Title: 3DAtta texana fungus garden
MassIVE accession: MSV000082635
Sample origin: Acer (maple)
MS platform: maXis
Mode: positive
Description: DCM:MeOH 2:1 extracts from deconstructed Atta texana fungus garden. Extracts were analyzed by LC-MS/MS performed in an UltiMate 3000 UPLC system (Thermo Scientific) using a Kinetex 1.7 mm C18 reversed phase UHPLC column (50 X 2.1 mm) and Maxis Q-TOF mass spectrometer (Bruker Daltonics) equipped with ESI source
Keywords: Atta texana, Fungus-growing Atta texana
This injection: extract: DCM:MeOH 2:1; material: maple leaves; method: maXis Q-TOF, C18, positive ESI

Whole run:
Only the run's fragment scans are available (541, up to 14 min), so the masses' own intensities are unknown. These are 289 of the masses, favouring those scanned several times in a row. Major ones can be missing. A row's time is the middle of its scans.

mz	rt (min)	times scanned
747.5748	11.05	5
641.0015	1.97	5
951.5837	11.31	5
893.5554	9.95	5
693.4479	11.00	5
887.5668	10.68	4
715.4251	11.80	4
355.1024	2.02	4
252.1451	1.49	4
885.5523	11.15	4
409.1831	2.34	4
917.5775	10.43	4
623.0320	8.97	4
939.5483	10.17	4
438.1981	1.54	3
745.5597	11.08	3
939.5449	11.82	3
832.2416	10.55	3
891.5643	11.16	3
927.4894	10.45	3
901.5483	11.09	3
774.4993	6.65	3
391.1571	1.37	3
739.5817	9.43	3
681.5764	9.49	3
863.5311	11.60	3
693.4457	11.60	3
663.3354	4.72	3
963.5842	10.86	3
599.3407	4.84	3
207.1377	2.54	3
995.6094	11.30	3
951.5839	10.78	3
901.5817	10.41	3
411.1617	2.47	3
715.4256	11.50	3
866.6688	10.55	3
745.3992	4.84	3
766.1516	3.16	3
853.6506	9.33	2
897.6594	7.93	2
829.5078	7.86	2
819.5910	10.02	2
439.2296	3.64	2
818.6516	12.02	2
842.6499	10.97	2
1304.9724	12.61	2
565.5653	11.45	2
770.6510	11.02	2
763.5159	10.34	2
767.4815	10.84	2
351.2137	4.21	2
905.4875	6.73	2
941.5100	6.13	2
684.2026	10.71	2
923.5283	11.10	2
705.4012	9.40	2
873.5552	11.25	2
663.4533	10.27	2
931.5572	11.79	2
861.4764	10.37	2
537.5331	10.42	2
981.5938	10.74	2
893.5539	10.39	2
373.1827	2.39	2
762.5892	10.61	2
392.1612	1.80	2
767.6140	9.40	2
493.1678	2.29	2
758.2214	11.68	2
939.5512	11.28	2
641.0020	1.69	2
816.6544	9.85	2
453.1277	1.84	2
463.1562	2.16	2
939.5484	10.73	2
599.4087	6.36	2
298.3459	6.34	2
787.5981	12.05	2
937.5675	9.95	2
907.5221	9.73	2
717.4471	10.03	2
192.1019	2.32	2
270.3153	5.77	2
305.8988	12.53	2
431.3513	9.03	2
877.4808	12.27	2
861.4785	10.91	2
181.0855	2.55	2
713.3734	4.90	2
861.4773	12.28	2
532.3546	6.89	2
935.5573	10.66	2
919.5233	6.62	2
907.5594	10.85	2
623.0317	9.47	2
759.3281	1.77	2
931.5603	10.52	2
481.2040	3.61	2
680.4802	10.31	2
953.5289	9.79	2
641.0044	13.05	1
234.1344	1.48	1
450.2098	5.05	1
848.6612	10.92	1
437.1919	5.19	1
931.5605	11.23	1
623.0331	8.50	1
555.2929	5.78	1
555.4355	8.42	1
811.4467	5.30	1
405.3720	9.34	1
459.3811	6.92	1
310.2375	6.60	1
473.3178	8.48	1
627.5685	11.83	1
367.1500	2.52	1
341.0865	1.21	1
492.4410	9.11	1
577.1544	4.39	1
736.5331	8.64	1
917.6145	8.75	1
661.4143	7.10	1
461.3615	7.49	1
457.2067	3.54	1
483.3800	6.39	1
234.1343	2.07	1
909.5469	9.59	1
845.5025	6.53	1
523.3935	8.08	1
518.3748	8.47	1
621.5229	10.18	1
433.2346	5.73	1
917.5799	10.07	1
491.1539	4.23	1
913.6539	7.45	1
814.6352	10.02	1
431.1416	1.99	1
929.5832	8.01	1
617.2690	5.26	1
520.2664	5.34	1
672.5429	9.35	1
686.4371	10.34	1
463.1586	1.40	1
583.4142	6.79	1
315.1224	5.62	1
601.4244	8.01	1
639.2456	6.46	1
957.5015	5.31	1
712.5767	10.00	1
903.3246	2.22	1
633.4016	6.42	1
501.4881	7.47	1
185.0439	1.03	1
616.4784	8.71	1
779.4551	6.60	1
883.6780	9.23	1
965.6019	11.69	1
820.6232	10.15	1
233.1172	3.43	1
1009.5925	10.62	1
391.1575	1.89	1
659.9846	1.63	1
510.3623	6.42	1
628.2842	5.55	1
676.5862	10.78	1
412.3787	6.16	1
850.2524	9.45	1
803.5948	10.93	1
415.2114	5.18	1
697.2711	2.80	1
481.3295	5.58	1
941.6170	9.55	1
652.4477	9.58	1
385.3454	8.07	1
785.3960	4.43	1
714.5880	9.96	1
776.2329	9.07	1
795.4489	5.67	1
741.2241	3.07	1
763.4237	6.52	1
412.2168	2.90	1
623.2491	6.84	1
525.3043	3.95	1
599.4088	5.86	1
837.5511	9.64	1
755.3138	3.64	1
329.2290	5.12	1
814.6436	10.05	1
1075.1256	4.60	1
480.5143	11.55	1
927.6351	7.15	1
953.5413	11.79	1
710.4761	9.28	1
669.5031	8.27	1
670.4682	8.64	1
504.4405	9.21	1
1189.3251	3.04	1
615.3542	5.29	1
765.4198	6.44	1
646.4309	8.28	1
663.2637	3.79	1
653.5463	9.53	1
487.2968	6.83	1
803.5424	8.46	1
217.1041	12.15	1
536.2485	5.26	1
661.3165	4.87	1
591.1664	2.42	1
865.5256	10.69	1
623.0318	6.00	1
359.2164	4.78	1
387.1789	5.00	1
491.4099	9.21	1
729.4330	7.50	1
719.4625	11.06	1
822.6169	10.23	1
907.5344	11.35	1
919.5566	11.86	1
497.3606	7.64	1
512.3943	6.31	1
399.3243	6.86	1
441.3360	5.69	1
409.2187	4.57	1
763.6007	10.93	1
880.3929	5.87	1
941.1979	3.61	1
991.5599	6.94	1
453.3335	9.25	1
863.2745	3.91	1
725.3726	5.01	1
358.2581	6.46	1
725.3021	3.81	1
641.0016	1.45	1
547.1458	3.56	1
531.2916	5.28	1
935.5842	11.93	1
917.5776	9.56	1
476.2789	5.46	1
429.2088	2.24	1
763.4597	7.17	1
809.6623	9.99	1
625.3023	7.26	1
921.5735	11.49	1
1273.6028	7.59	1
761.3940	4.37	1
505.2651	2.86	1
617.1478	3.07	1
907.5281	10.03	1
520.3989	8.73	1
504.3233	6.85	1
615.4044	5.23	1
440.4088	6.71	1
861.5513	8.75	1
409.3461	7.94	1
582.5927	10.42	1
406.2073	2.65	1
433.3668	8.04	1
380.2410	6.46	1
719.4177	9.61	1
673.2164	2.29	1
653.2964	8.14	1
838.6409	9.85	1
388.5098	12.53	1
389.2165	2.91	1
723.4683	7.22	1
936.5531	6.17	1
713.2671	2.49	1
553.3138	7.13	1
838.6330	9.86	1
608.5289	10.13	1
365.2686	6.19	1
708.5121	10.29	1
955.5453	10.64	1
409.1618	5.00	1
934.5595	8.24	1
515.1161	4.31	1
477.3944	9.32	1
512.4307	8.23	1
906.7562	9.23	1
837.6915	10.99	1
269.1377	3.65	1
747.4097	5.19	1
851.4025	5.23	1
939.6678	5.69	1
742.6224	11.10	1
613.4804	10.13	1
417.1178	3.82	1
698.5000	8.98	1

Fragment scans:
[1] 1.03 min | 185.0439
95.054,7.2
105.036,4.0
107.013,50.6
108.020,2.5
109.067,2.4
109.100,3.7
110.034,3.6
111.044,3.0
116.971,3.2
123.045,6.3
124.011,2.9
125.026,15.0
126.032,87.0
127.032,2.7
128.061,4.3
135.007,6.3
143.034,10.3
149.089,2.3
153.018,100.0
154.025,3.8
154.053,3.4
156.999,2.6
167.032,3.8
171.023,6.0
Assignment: [M+H]+ of C8H8O5; a weak lead is 4-O-methylgallic acid, COc1c(O)cc(C(=O)O)cc1O or something close to it. Class: Benzene and substituted derivatives. A better scan would help confirm this.
Assigned peaks:
- 153.018 C7H5O4+ (CH4O lost)
- 143.034 C6H7O4+ (C2H2O lost)
- 123.045 C7H7O2+ (CH2O3 lost)

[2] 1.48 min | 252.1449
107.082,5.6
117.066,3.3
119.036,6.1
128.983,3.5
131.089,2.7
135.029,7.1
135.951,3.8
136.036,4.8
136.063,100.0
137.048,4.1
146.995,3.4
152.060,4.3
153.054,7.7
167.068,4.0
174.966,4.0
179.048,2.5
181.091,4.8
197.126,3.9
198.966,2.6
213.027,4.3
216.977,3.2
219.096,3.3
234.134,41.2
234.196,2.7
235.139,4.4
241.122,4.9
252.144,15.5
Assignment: Ion C11H18N5O2+, likely [M+H]+ of C11H17N5O2; structure open. Class: Imidazopyrimidines.
Assigned peaks:
- 252.144 precursor
- 234.134 C11H16N5O+ (H2O lost)
- 136.063 C7H8N2O+•
- 135.029 C5H3N4O+
- 107.082 C3H11N2O2+

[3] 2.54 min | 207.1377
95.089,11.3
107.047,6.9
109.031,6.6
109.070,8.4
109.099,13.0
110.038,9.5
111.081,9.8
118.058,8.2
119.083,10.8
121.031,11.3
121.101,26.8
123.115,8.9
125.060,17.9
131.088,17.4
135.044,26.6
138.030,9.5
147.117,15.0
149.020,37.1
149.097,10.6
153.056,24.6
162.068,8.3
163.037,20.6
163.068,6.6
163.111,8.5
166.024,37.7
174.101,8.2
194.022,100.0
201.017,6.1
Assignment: Ion C13H19O2+, likely [M+H]+ of C13H18O2; structure open. Much of the strong signal is not assigned to this ion.

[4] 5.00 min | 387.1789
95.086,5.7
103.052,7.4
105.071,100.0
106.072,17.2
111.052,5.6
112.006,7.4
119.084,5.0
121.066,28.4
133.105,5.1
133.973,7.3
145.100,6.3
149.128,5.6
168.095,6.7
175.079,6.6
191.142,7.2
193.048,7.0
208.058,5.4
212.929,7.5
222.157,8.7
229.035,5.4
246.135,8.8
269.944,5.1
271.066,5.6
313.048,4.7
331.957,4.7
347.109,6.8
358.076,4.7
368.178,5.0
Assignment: [M+H]+ of C22H26O6, probably Cc1ccc(C2OC3COC(c4ccc(C)cc4)OC3C(C(O)CO)O2)cc1.
Candidates for C22H26O6 [M+H]+, with the chance of each:
- 71% Cc1ccc(C2OC3COC(c4ccc(C)cc4)OC3C(C(O)CO)O2)cc1
- 29% other
Assigned peaks:
- 193.048 C10H9O4+
- 191.142 C13H19O+
- 145.100 C11H13+
- 105.071 C8H9+
- 95.086 C7H11+

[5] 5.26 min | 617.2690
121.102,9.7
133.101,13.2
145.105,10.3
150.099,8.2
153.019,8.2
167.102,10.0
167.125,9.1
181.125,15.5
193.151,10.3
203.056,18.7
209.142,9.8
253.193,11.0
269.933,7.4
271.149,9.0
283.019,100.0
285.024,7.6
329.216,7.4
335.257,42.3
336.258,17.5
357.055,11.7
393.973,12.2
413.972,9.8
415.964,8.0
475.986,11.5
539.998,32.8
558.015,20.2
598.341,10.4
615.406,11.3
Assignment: Probably LPI 18:3, C27H47O12P, as [M+Na]+.
Assigned peaks:
- 283.019 C6H13NaO9P+
- 153.019 C7H5O4+
- 133.101 C10H13+

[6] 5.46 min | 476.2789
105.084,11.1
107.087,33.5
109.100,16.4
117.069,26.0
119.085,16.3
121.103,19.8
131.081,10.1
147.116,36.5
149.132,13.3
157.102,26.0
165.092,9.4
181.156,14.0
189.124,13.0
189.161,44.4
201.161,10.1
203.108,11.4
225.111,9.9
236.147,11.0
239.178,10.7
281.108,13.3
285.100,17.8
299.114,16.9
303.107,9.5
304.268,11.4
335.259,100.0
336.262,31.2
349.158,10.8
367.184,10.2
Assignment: lysophosphatidylethanolamine; LPE 18:3; C23H42NO7P; [M+H]+. Double-bond position and branching are not determined.
Assigned peaks:
- 335.259 C21H35O3+
- 225.111 C12H17O4+
- 203.108 C13H15O2+
- 157.102 C12H13+
- 149.132 C11H17+
- 147.116 C11H15+
- 119.085 C9H11+
- 117.069 C9H9+

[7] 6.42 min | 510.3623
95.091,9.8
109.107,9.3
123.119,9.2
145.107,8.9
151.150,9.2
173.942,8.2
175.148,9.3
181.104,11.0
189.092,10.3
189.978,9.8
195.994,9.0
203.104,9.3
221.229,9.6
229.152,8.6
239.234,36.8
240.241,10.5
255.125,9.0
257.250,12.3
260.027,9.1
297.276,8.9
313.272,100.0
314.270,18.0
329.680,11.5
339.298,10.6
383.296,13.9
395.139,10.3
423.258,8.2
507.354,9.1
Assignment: A weak lead: MGMG 16:0, C25H48O9, [M+NH4]+.

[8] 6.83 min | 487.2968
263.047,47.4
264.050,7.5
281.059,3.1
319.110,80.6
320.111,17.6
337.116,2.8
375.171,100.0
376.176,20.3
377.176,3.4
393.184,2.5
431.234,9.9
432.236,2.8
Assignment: [M+H]+ of C29H43O4P; best candidate, uncertain: CC(C)(C)c1cc2c(c(C(C)(C)C)c1)OP(=O)(O)Oc1c(cc(C(C)(C)C)cc1C(C)(C)C)C2.
Candidates for C29H43O4P [M+H]+, with the chance of each:
- 53% CC(C)(C)c1cc2c(c(C(C)(C)C)c1)OP(=O)(O)Oc1c(cc(C(C)(C)C)cc1C(C)(C)C)C2
- 4% CC(C)(C)c1ccc2c(C(C)(C)C)c1Cc1c(C(C)(C)C)ccc(c1C(C)(C)C)OP(=O)(O)O2
- 4% COP1(=O)Oc2c(cc(C(C)(C)C)cc2C(C)(C)C)-c2cc(C(C)(C)C)cc(C(C)(C)C)c2O1
- 4% CC(C)(C)c1cc2c(c(C(C)(C)C)c1)Cc1c(cc(C(C)(C)C)cc1C(C)(C)C)OP(=O)(O)O2
- 35% other
Assigned peaks:
- 431.234 C25H36O4P+ (C4H8 lost)
- 375.171 C21H28O4P+
- 319.110 C17H20O4P+
- 263.047 C13H12O4P+

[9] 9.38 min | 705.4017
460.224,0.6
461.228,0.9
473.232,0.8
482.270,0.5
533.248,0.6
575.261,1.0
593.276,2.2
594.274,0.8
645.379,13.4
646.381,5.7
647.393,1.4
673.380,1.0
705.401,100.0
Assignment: Ion C43H53N4O5+, likely [M+H]+ of C43H52N4O5; structure open. Class: Tetrapyrroles and derivatives.
Assigned peaks:
- 705.401 precursor
- 647.393 C41H51N4O3+ (C2H2O2 lost)
- 645.379 C41H49N4O3+ (C2H4O2 lost)
- 593.276 C35H37N4O5+
- 575.261 C35H35N4O4+

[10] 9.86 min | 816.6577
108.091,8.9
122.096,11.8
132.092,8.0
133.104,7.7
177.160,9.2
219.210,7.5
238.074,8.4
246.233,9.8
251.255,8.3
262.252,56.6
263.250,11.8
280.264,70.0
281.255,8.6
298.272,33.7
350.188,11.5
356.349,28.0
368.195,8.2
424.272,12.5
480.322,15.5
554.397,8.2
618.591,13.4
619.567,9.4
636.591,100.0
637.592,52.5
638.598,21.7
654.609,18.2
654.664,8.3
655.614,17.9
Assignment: Probably HexCer 40:1;O4, C46H89NO10, as [M+H]+.
Assigned peaks:
- 637.592 C44H77O2+
- 636.591 C40H78NO4+
- 298.272 C18H36NO2+
- 280.264 C18H34NO+
- 262.252 C18H32N+
- 219.210 C16H27+
- 122.096 C8H12N+

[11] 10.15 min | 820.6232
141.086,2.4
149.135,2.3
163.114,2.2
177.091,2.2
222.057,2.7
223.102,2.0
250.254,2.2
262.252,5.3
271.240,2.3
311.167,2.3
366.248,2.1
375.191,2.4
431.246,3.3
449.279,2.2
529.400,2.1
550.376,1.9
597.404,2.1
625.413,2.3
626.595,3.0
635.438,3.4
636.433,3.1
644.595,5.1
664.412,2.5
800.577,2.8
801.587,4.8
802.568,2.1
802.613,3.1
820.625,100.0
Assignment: A weak lead: HexCer 40:2;O3, C46H87NO9, [M+Na]+. This ion alone may not settle the call.
Assigned peaks:
- 820.625 precursor
- 802.613 C46H85NNaO8+ (H2O lost)
- 644.595 C40H79NNaO3+
- 635.438 C34H62NNaO8+•
- 366.248 C17H36NO7+
- 262.252 C18H32N+
- 250.254 C17H32N+
- 222.057 C5H13NNaO7+
- 177.091 C11H13O2+

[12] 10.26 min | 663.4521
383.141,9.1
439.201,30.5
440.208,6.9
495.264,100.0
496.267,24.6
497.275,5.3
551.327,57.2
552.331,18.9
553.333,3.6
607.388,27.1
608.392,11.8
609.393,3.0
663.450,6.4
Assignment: Tris(2,4-di-tert-butylphenyl)phosphate, C42H63O4P, [M+H]+, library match (level 2). SMILES CC(C)(C)c1ccc(OP(=O)(Oc2ccc(C(C)(C)C)cc2C(C)(C)C)Oc2ccc(C(C)(C)C)cc2C(C)(C)C)c(C(C)(C)C)c1.
Assigned peaks:
- 663.450 precursor
- 607.388 C38H56O4P+ (C4H8 lost)
- 551.327 C34H48O4P+
- 495.264 C30H40O4P+
- 439.201 C26H32O4P+
- 383.141 C22H24O4P+

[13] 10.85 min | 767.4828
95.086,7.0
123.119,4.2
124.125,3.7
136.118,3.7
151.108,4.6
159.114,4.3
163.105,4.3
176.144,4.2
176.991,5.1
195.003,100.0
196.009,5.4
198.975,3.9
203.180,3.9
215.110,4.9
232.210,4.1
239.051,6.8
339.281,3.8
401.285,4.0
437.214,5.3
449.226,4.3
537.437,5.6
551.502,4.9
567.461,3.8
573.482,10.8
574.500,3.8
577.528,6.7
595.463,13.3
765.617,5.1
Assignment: Ion C40H73NaO10P+, likely [M+Na]+ of C40H73O10P; structure open. Class: Glycerophospholipids.
Assigned peaks:
- 577.528 C39H70NaO+
- 449.226 C19H39NaO8P+
- 239.051 C9H12NaO6+
- 195.003 C3H9NaO6P+
- 176.991 C3H7NaO5P+
- 95.086 C7H11+

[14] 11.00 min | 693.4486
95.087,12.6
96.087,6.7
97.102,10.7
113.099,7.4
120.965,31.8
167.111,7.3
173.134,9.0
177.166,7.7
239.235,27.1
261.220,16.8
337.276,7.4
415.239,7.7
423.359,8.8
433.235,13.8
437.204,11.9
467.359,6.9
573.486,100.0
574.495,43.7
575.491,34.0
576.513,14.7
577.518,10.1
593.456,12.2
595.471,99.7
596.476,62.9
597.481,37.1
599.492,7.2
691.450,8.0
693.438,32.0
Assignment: [M+Na]+ of PA 34:3, C37H67O8P.
Assigned peaks:
- 693.438 precursor
- 597.481 C37H66NaO4+ (HO4P lost)
- 596.476 C37H65NaO4+•
- 595.471 C37H64NaO4+ (H3PO4 lost)
- 573.486 C35H66NaO4+
- 437.204 C21H35NaO6P+
- 433.235 C21H38O7P+
- 415.239 C23H37NaO3P+
- 97.102 C7H13+

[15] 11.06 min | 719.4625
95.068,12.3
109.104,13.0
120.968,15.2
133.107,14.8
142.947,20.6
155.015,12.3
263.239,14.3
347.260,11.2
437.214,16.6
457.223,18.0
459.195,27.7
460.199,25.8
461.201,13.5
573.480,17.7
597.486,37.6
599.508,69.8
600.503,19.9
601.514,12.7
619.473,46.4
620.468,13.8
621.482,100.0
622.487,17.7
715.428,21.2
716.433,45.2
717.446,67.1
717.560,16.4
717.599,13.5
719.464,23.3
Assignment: Probably PA 36:4, C39H69O8P, as [M+Na]+.

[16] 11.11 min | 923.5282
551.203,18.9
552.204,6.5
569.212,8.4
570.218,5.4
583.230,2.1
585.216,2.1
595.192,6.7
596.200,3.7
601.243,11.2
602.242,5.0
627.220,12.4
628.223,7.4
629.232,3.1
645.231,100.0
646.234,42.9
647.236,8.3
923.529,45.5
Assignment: Ion C55H72N4NaO7+, likely [M+Na]+ of C55H72N4O7; structure open. Class: Tetrapyrroles and derivatives. This ion alone may not settle the call.
Assigned peaks:
- 923.529 precursor
- 627.220 C35H32N4NaO6+
- 595.192 C34H28N4NaO5+
- 570.218 C30H33N3NaO7+
- 552.204 C33H30NO7+

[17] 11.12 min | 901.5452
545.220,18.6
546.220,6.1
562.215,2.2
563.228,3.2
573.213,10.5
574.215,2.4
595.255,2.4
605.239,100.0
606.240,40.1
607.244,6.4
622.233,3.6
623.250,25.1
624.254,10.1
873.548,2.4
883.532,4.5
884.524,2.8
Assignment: Comes out with scan 16, and the two masses fit one molecule, C55H72N4O7, as [M+Na]+ there and [M+H]+ here. [M+H]+ of C55H72N4O7; a weak lead is C=Cc1c(C)c2cc3nc(c4c5[nH]c(cc6nc(cc1[nH]2)C(C=O)=C6CC)c(C)c5C(=O)C4(O)C(=O)OC)C(CCC(=O)OCC=C(C)CCCC(C)CCCC(C)CCCC(C)C)C3C or something close to it.
Assigned peaks:
- 883.532 C55H71N4O6+ (H2O lost)
- 623.250 C35H35N4O7+
- 605.239 C35H33N4O6+
- 573.213 C34H29N4O5+
- 546.220 C30H32N3O7+
- 545.220 C33H29N4O4+

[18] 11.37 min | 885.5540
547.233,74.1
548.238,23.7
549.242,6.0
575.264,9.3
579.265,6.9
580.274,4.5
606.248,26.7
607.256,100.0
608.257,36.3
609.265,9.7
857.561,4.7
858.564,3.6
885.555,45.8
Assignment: Ion C55H73N4O6+, likely [M+H]+ of C55H72N4O6; structure open. Class: Tetrapyrroles and derivatives.
Assigned peaks:
- 885.555 precursor
- 857.561 C54H73N4O5+ (CO lost)
- 607.256 C35H35N4O6+
- 606.248 C35H34N4O6+•
- 575.264 C35H35N4O4+
- 547.233 C33H31N4O4+

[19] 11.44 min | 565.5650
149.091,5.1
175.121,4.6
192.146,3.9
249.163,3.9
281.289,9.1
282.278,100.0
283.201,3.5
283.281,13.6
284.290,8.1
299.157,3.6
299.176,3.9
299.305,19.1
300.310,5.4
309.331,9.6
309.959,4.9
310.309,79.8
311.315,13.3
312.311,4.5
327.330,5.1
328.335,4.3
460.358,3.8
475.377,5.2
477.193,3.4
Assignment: [M+H]+ of C36H72N2O2; probably N-[2-(hexadecanoylamino)ethyl]octadecanamide, CCCCCCCCCCCCCCCCCC(=O)NCCNC(=O)CCCCCCCCCCCCCCC or a near isomer. Class: Fatty Acyls. A better scan would help confirm this.
Assigned peaks:
- 310.309 C20H40NO+
- 299.305 C18H39N2O+
- 282.278 C18H36NO+

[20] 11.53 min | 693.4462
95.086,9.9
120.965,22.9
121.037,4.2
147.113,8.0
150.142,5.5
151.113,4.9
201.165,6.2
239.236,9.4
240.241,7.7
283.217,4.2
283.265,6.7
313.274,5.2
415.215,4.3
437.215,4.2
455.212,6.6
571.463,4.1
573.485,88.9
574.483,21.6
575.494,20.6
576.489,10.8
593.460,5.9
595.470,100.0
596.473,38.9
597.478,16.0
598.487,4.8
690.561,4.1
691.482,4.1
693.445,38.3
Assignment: [M+Na]+ of PA 34:3, C37H67O8P.
Assigned peaks:
- 693.445 precursor
- 595.470 C37H64NaO4+ (H3PO4 lost)
- 573.485 C35H66NaO4+
- 313.274 C19H37O3+
- 239.236 C16H31O+
- 95.086 C7H11+

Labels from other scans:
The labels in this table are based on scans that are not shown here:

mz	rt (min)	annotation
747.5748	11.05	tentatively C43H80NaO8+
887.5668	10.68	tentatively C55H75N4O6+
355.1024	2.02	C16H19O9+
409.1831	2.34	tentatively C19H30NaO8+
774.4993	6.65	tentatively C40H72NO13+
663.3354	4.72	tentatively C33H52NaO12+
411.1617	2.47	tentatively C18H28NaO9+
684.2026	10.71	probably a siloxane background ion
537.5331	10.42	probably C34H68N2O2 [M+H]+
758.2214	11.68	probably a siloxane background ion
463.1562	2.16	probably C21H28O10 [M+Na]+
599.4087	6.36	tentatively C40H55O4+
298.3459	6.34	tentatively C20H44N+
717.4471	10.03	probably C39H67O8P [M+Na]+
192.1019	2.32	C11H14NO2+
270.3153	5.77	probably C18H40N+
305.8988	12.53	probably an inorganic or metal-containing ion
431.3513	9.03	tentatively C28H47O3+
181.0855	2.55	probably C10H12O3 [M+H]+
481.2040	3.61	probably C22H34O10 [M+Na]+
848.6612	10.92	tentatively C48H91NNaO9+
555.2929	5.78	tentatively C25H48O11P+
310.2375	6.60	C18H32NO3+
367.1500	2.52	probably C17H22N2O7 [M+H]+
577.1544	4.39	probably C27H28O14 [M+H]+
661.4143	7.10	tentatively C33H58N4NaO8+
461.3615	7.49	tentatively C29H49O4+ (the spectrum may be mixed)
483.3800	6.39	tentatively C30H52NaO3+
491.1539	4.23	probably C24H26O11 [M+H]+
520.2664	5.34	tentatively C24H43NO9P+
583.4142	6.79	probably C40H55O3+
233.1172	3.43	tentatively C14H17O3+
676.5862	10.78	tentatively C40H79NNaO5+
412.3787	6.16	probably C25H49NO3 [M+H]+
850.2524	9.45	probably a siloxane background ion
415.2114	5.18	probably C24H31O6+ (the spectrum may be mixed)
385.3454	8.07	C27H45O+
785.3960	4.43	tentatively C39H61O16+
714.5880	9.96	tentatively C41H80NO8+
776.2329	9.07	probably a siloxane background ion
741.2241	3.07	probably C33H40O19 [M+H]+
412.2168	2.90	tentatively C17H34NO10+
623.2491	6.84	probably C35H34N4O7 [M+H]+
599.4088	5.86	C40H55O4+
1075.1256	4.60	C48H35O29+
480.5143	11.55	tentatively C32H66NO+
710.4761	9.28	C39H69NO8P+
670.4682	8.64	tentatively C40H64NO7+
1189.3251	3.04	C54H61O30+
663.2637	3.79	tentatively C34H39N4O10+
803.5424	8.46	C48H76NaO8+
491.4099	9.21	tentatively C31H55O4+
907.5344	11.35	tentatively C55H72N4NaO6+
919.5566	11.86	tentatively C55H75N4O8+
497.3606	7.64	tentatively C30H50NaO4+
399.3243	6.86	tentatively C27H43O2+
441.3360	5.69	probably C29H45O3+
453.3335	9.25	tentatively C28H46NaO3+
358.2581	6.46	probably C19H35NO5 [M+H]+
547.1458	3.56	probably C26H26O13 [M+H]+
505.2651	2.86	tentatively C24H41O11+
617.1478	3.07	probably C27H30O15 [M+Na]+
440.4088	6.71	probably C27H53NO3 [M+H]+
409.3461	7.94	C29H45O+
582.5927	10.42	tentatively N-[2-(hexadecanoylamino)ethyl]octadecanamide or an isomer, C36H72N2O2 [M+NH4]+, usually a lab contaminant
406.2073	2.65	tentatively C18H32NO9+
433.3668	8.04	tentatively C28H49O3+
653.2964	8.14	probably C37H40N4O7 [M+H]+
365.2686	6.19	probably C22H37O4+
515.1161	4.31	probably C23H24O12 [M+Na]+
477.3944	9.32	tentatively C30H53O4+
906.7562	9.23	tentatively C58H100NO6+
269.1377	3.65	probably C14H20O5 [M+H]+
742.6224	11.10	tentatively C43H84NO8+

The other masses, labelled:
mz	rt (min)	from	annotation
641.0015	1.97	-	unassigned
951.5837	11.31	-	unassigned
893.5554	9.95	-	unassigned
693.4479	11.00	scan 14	PA 34:3, C37H67O8P [M+Na]+
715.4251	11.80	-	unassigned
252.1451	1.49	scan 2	probably C11H17N5O2 [M+H]+
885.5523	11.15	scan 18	probably C55H72N4O6 [M+H]+
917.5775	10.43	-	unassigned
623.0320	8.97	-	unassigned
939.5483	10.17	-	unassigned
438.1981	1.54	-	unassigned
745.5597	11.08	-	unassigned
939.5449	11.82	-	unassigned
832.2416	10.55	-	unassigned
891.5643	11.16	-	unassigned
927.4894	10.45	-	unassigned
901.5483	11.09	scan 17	tentatively C=Cc1c(C)c2cc3nc(c4c5[nH]c(cc6nc(cc1[nH]2)C(C=O)=C6CC)c(C)c5C(=O)C4(O)C(=O)OC)C(CCC(=O)OCC=C(C)CCCC(C)CCCC(C)CCCC(C)C)C3C or an isomer, C55H72N4O7 [M+H]+
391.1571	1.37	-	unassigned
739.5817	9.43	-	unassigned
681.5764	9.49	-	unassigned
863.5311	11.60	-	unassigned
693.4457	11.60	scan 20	PA 34:3, C37H67O8P [M+Na]+
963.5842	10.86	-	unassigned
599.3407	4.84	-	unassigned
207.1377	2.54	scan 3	probably C13H18O2 [M+H]+ (the spectrum may be mixed)
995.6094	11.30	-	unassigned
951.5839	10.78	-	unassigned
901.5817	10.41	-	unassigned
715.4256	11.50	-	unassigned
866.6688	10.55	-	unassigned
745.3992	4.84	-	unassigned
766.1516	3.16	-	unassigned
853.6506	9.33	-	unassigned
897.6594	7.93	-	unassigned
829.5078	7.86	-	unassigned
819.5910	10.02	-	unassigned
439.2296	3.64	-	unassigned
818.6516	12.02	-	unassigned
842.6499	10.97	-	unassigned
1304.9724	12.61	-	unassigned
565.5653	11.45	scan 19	likely N-[2-(hexadecanoylamino)ethyl]octadecanamide or an isomer, C36H72N2O2 [M+H]+, usually a lab contaminant
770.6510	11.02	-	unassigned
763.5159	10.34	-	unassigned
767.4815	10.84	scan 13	probably C40H73O10P [M+Na]+
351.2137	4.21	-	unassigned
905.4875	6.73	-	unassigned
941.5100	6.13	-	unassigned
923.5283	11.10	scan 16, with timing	probably [M+Na]+ of the molecule that gives 901.5483 (C55H72N4O7)
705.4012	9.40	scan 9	probably C43H52N4O5 [M+H]+
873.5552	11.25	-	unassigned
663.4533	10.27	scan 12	putatively Tris(2,4-di-tert-butylphenyl)phosphate, C42H63O4P [M+H]+, usually a lab contaminant
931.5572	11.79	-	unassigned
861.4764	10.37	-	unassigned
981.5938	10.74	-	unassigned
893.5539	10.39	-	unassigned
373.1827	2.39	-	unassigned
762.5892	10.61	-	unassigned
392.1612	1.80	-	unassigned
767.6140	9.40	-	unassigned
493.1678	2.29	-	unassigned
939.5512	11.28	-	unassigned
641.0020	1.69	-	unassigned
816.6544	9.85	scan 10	likely HexCer 40:1;O4, C46H89NO10 [M+H]+
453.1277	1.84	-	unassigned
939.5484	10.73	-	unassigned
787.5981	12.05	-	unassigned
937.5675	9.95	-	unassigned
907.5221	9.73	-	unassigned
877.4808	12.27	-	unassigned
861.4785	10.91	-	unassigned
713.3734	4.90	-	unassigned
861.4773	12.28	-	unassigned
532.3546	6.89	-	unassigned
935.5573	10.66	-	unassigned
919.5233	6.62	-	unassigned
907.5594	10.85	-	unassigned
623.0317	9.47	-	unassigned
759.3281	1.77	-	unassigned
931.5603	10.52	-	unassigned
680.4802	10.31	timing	probably [M+NH4]+ of the molecule that gives 663.4533 (putatively Tris(2,4-di-tert-butylphenyl)phosphate), usually a lab contaminant
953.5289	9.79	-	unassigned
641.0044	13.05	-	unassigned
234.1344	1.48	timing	probably [M+H-H2O]+ of the molecule that gives 252.1451 (C11H17N5O2)
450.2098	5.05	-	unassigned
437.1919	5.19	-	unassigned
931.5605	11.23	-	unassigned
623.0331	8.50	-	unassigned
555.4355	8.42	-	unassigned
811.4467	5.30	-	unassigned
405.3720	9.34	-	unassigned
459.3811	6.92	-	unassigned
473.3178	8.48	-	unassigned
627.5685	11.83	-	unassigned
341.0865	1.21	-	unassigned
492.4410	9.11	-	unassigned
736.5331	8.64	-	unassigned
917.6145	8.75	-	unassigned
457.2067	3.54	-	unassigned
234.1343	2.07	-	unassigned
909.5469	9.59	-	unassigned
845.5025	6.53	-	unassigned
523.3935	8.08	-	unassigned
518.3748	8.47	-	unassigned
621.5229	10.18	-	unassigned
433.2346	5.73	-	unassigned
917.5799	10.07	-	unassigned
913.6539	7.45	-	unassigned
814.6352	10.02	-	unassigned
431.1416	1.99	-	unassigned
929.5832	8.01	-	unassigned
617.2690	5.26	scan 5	likely LPI 18:3, C27H47O12P [M+Na]+
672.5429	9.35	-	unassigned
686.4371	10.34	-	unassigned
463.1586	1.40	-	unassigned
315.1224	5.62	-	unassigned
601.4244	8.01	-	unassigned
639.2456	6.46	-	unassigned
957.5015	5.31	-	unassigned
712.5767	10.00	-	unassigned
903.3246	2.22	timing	probably [2M+Na]+ of the molecule that gives 463.1562 (C21H28O10)
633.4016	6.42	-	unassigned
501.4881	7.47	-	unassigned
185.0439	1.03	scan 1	tentatively 4-O-methylgallic acid or an isomer, C8H8O5 [M+H]+
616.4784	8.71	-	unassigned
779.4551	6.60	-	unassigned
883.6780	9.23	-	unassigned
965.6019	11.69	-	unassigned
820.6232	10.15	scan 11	tentatively HexCer 40:2;O3, C46H87NO9 [M+Na]+
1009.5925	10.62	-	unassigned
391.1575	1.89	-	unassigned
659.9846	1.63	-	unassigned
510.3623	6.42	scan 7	tentatively MGMG 16:0, C25H48O9 [M+NH4]+
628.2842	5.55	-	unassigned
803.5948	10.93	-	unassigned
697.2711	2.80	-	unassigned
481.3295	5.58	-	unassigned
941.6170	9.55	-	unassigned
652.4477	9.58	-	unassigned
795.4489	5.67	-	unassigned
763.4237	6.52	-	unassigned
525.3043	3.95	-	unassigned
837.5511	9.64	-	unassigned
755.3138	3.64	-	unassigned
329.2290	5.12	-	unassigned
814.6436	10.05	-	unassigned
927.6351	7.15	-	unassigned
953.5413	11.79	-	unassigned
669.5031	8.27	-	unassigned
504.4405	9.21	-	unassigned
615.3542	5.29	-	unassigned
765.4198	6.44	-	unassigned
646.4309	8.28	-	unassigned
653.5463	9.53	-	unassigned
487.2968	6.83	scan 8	tentatively CC(C)(C)c1cc2c(c(C(C)(C)C)c1)OP(=O)(O)Oc1c(cc(C(C)(C)C)cc1C(C)(C)C)C2, C29H43O4P [M+H]+, usually a lab contaminant
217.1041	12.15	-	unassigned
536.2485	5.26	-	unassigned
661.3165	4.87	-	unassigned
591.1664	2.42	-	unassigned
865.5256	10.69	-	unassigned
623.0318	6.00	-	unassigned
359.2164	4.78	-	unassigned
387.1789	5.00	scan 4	likely Cc1ccc(C2OC3COC(c4ccc(C)cc4)OC3C(C(O)CO)O2)cc1, C22H26O6 [M+H]+
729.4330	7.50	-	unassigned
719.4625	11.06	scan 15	likely PA 36:4, C39H69O8P [M+Na]+
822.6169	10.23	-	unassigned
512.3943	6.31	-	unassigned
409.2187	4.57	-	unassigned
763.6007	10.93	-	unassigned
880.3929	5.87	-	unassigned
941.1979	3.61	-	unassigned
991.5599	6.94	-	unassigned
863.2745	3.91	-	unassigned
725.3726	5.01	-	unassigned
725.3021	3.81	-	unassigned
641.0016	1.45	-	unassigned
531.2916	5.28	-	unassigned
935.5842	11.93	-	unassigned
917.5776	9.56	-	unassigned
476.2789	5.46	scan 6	LPE 18:3, C23H42NO7P [M+H]+
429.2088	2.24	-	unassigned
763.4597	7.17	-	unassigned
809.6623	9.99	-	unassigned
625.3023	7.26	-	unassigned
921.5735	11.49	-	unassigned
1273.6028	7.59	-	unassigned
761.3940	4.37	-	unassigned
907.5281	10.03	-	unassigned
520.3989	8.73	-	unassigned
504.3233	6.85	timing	probably [M+NH4]+ of the molecule that gives 487.2968 (C29H43O4P), usually a lab contaminant
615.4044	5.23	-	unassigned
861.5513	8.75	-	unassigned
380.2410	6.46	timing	probably [M+Na]+ of the molecule that gives 358.2581 (C19H35NO5)
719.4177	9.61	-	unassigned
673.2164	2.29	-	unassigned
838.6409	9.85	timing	probably [M+Na]+ of the molecule that gives 816.6544 (likely HexCer 40:1;O4)
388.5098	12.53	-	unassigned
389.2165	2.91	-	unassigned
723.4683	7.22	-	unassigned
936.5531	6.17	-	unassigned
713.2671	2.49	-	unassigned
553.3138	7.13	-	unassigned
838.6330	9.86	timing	probably [M+Na]+ of the molecule that gives 816.6544 (likely HexCer 40:1;O4)
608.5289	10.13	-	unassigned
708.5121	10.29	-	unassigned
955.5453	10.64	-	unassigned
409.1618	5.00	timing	probably [M+Na]+ of the molecule that gives 387.1789 (C22H26O6)
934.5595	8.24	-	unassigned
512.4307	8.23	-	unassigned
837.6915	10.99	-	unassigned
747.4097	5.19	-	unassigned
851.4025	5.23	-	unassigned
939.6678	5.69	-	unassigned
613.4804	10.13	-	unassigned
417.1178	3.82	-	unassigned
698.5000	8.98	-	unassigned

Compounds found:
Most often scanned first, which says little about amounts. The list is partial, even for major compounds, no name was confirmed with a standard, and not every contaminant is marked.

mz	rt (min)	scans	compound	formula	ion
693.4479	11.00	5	PA 34:3	C37H67O8P	[M+Na]+
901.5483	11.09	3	tentatively C=Cc1c(C)c2cc3nc(c4c5[nH]c(cc6nc(cc1[nH]2)C(C=O)=C6CC)c(C)c5C(=O)C4(O)C(=O)OC)C(CCC(=O)OCC=C(C)CCCC(C)CCCC(C)CCCC(C)C)C3C or an isomer	C55H72N4O7	[M+H]+
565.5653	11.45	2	likely N-[2-(hexadecanoylamino)ethyl]octadecanamide or an isomer, usually a lab contaminant	C36H72N2O2	[M+H]+
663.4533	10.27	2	putatively Tris(2,4-di-tert-butylphenyl)phosphate, usually a lab contaminant	C42H63O4P	[M+H]+
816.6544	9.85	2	likely HexCer 40:1;O4	C46H89NO10	[M+H]+
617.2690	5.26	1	likely LPI 18:3	C27H47O12P	[M+Na]+
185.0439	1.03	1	tentatively 4-O-methylgallic acid or an isomer	C8H8O5	[M+H]+
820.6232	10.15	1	tentatively HexCer 40:2;O3	C46H87NO9	[M+Na]+
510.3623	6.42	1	tentatively MGMG 16:0	C25H48O9	[M+NH4]+
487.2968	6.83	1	tentatively CC(C)(C)c1cc2c(c(C(C)(C)C)c1)OP(=O)(O)Oc1c(cc(C(C)(C)C)cc1C(C)(C)C)C2, usually a lab contaminant	C29H43O4P	[M+H]+
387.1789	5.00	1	likely Cc1ccc(C2OC3COC(c4ccc(C)cc4)OC3C(C(O)CO)O2)cc1	C22H26O6	[M+H]+
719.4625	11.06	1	likely PA 36:4	C39H69O8P	[M+Na]+
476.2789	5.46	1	LPE 18:3	C23H42NO7P	[M+H]+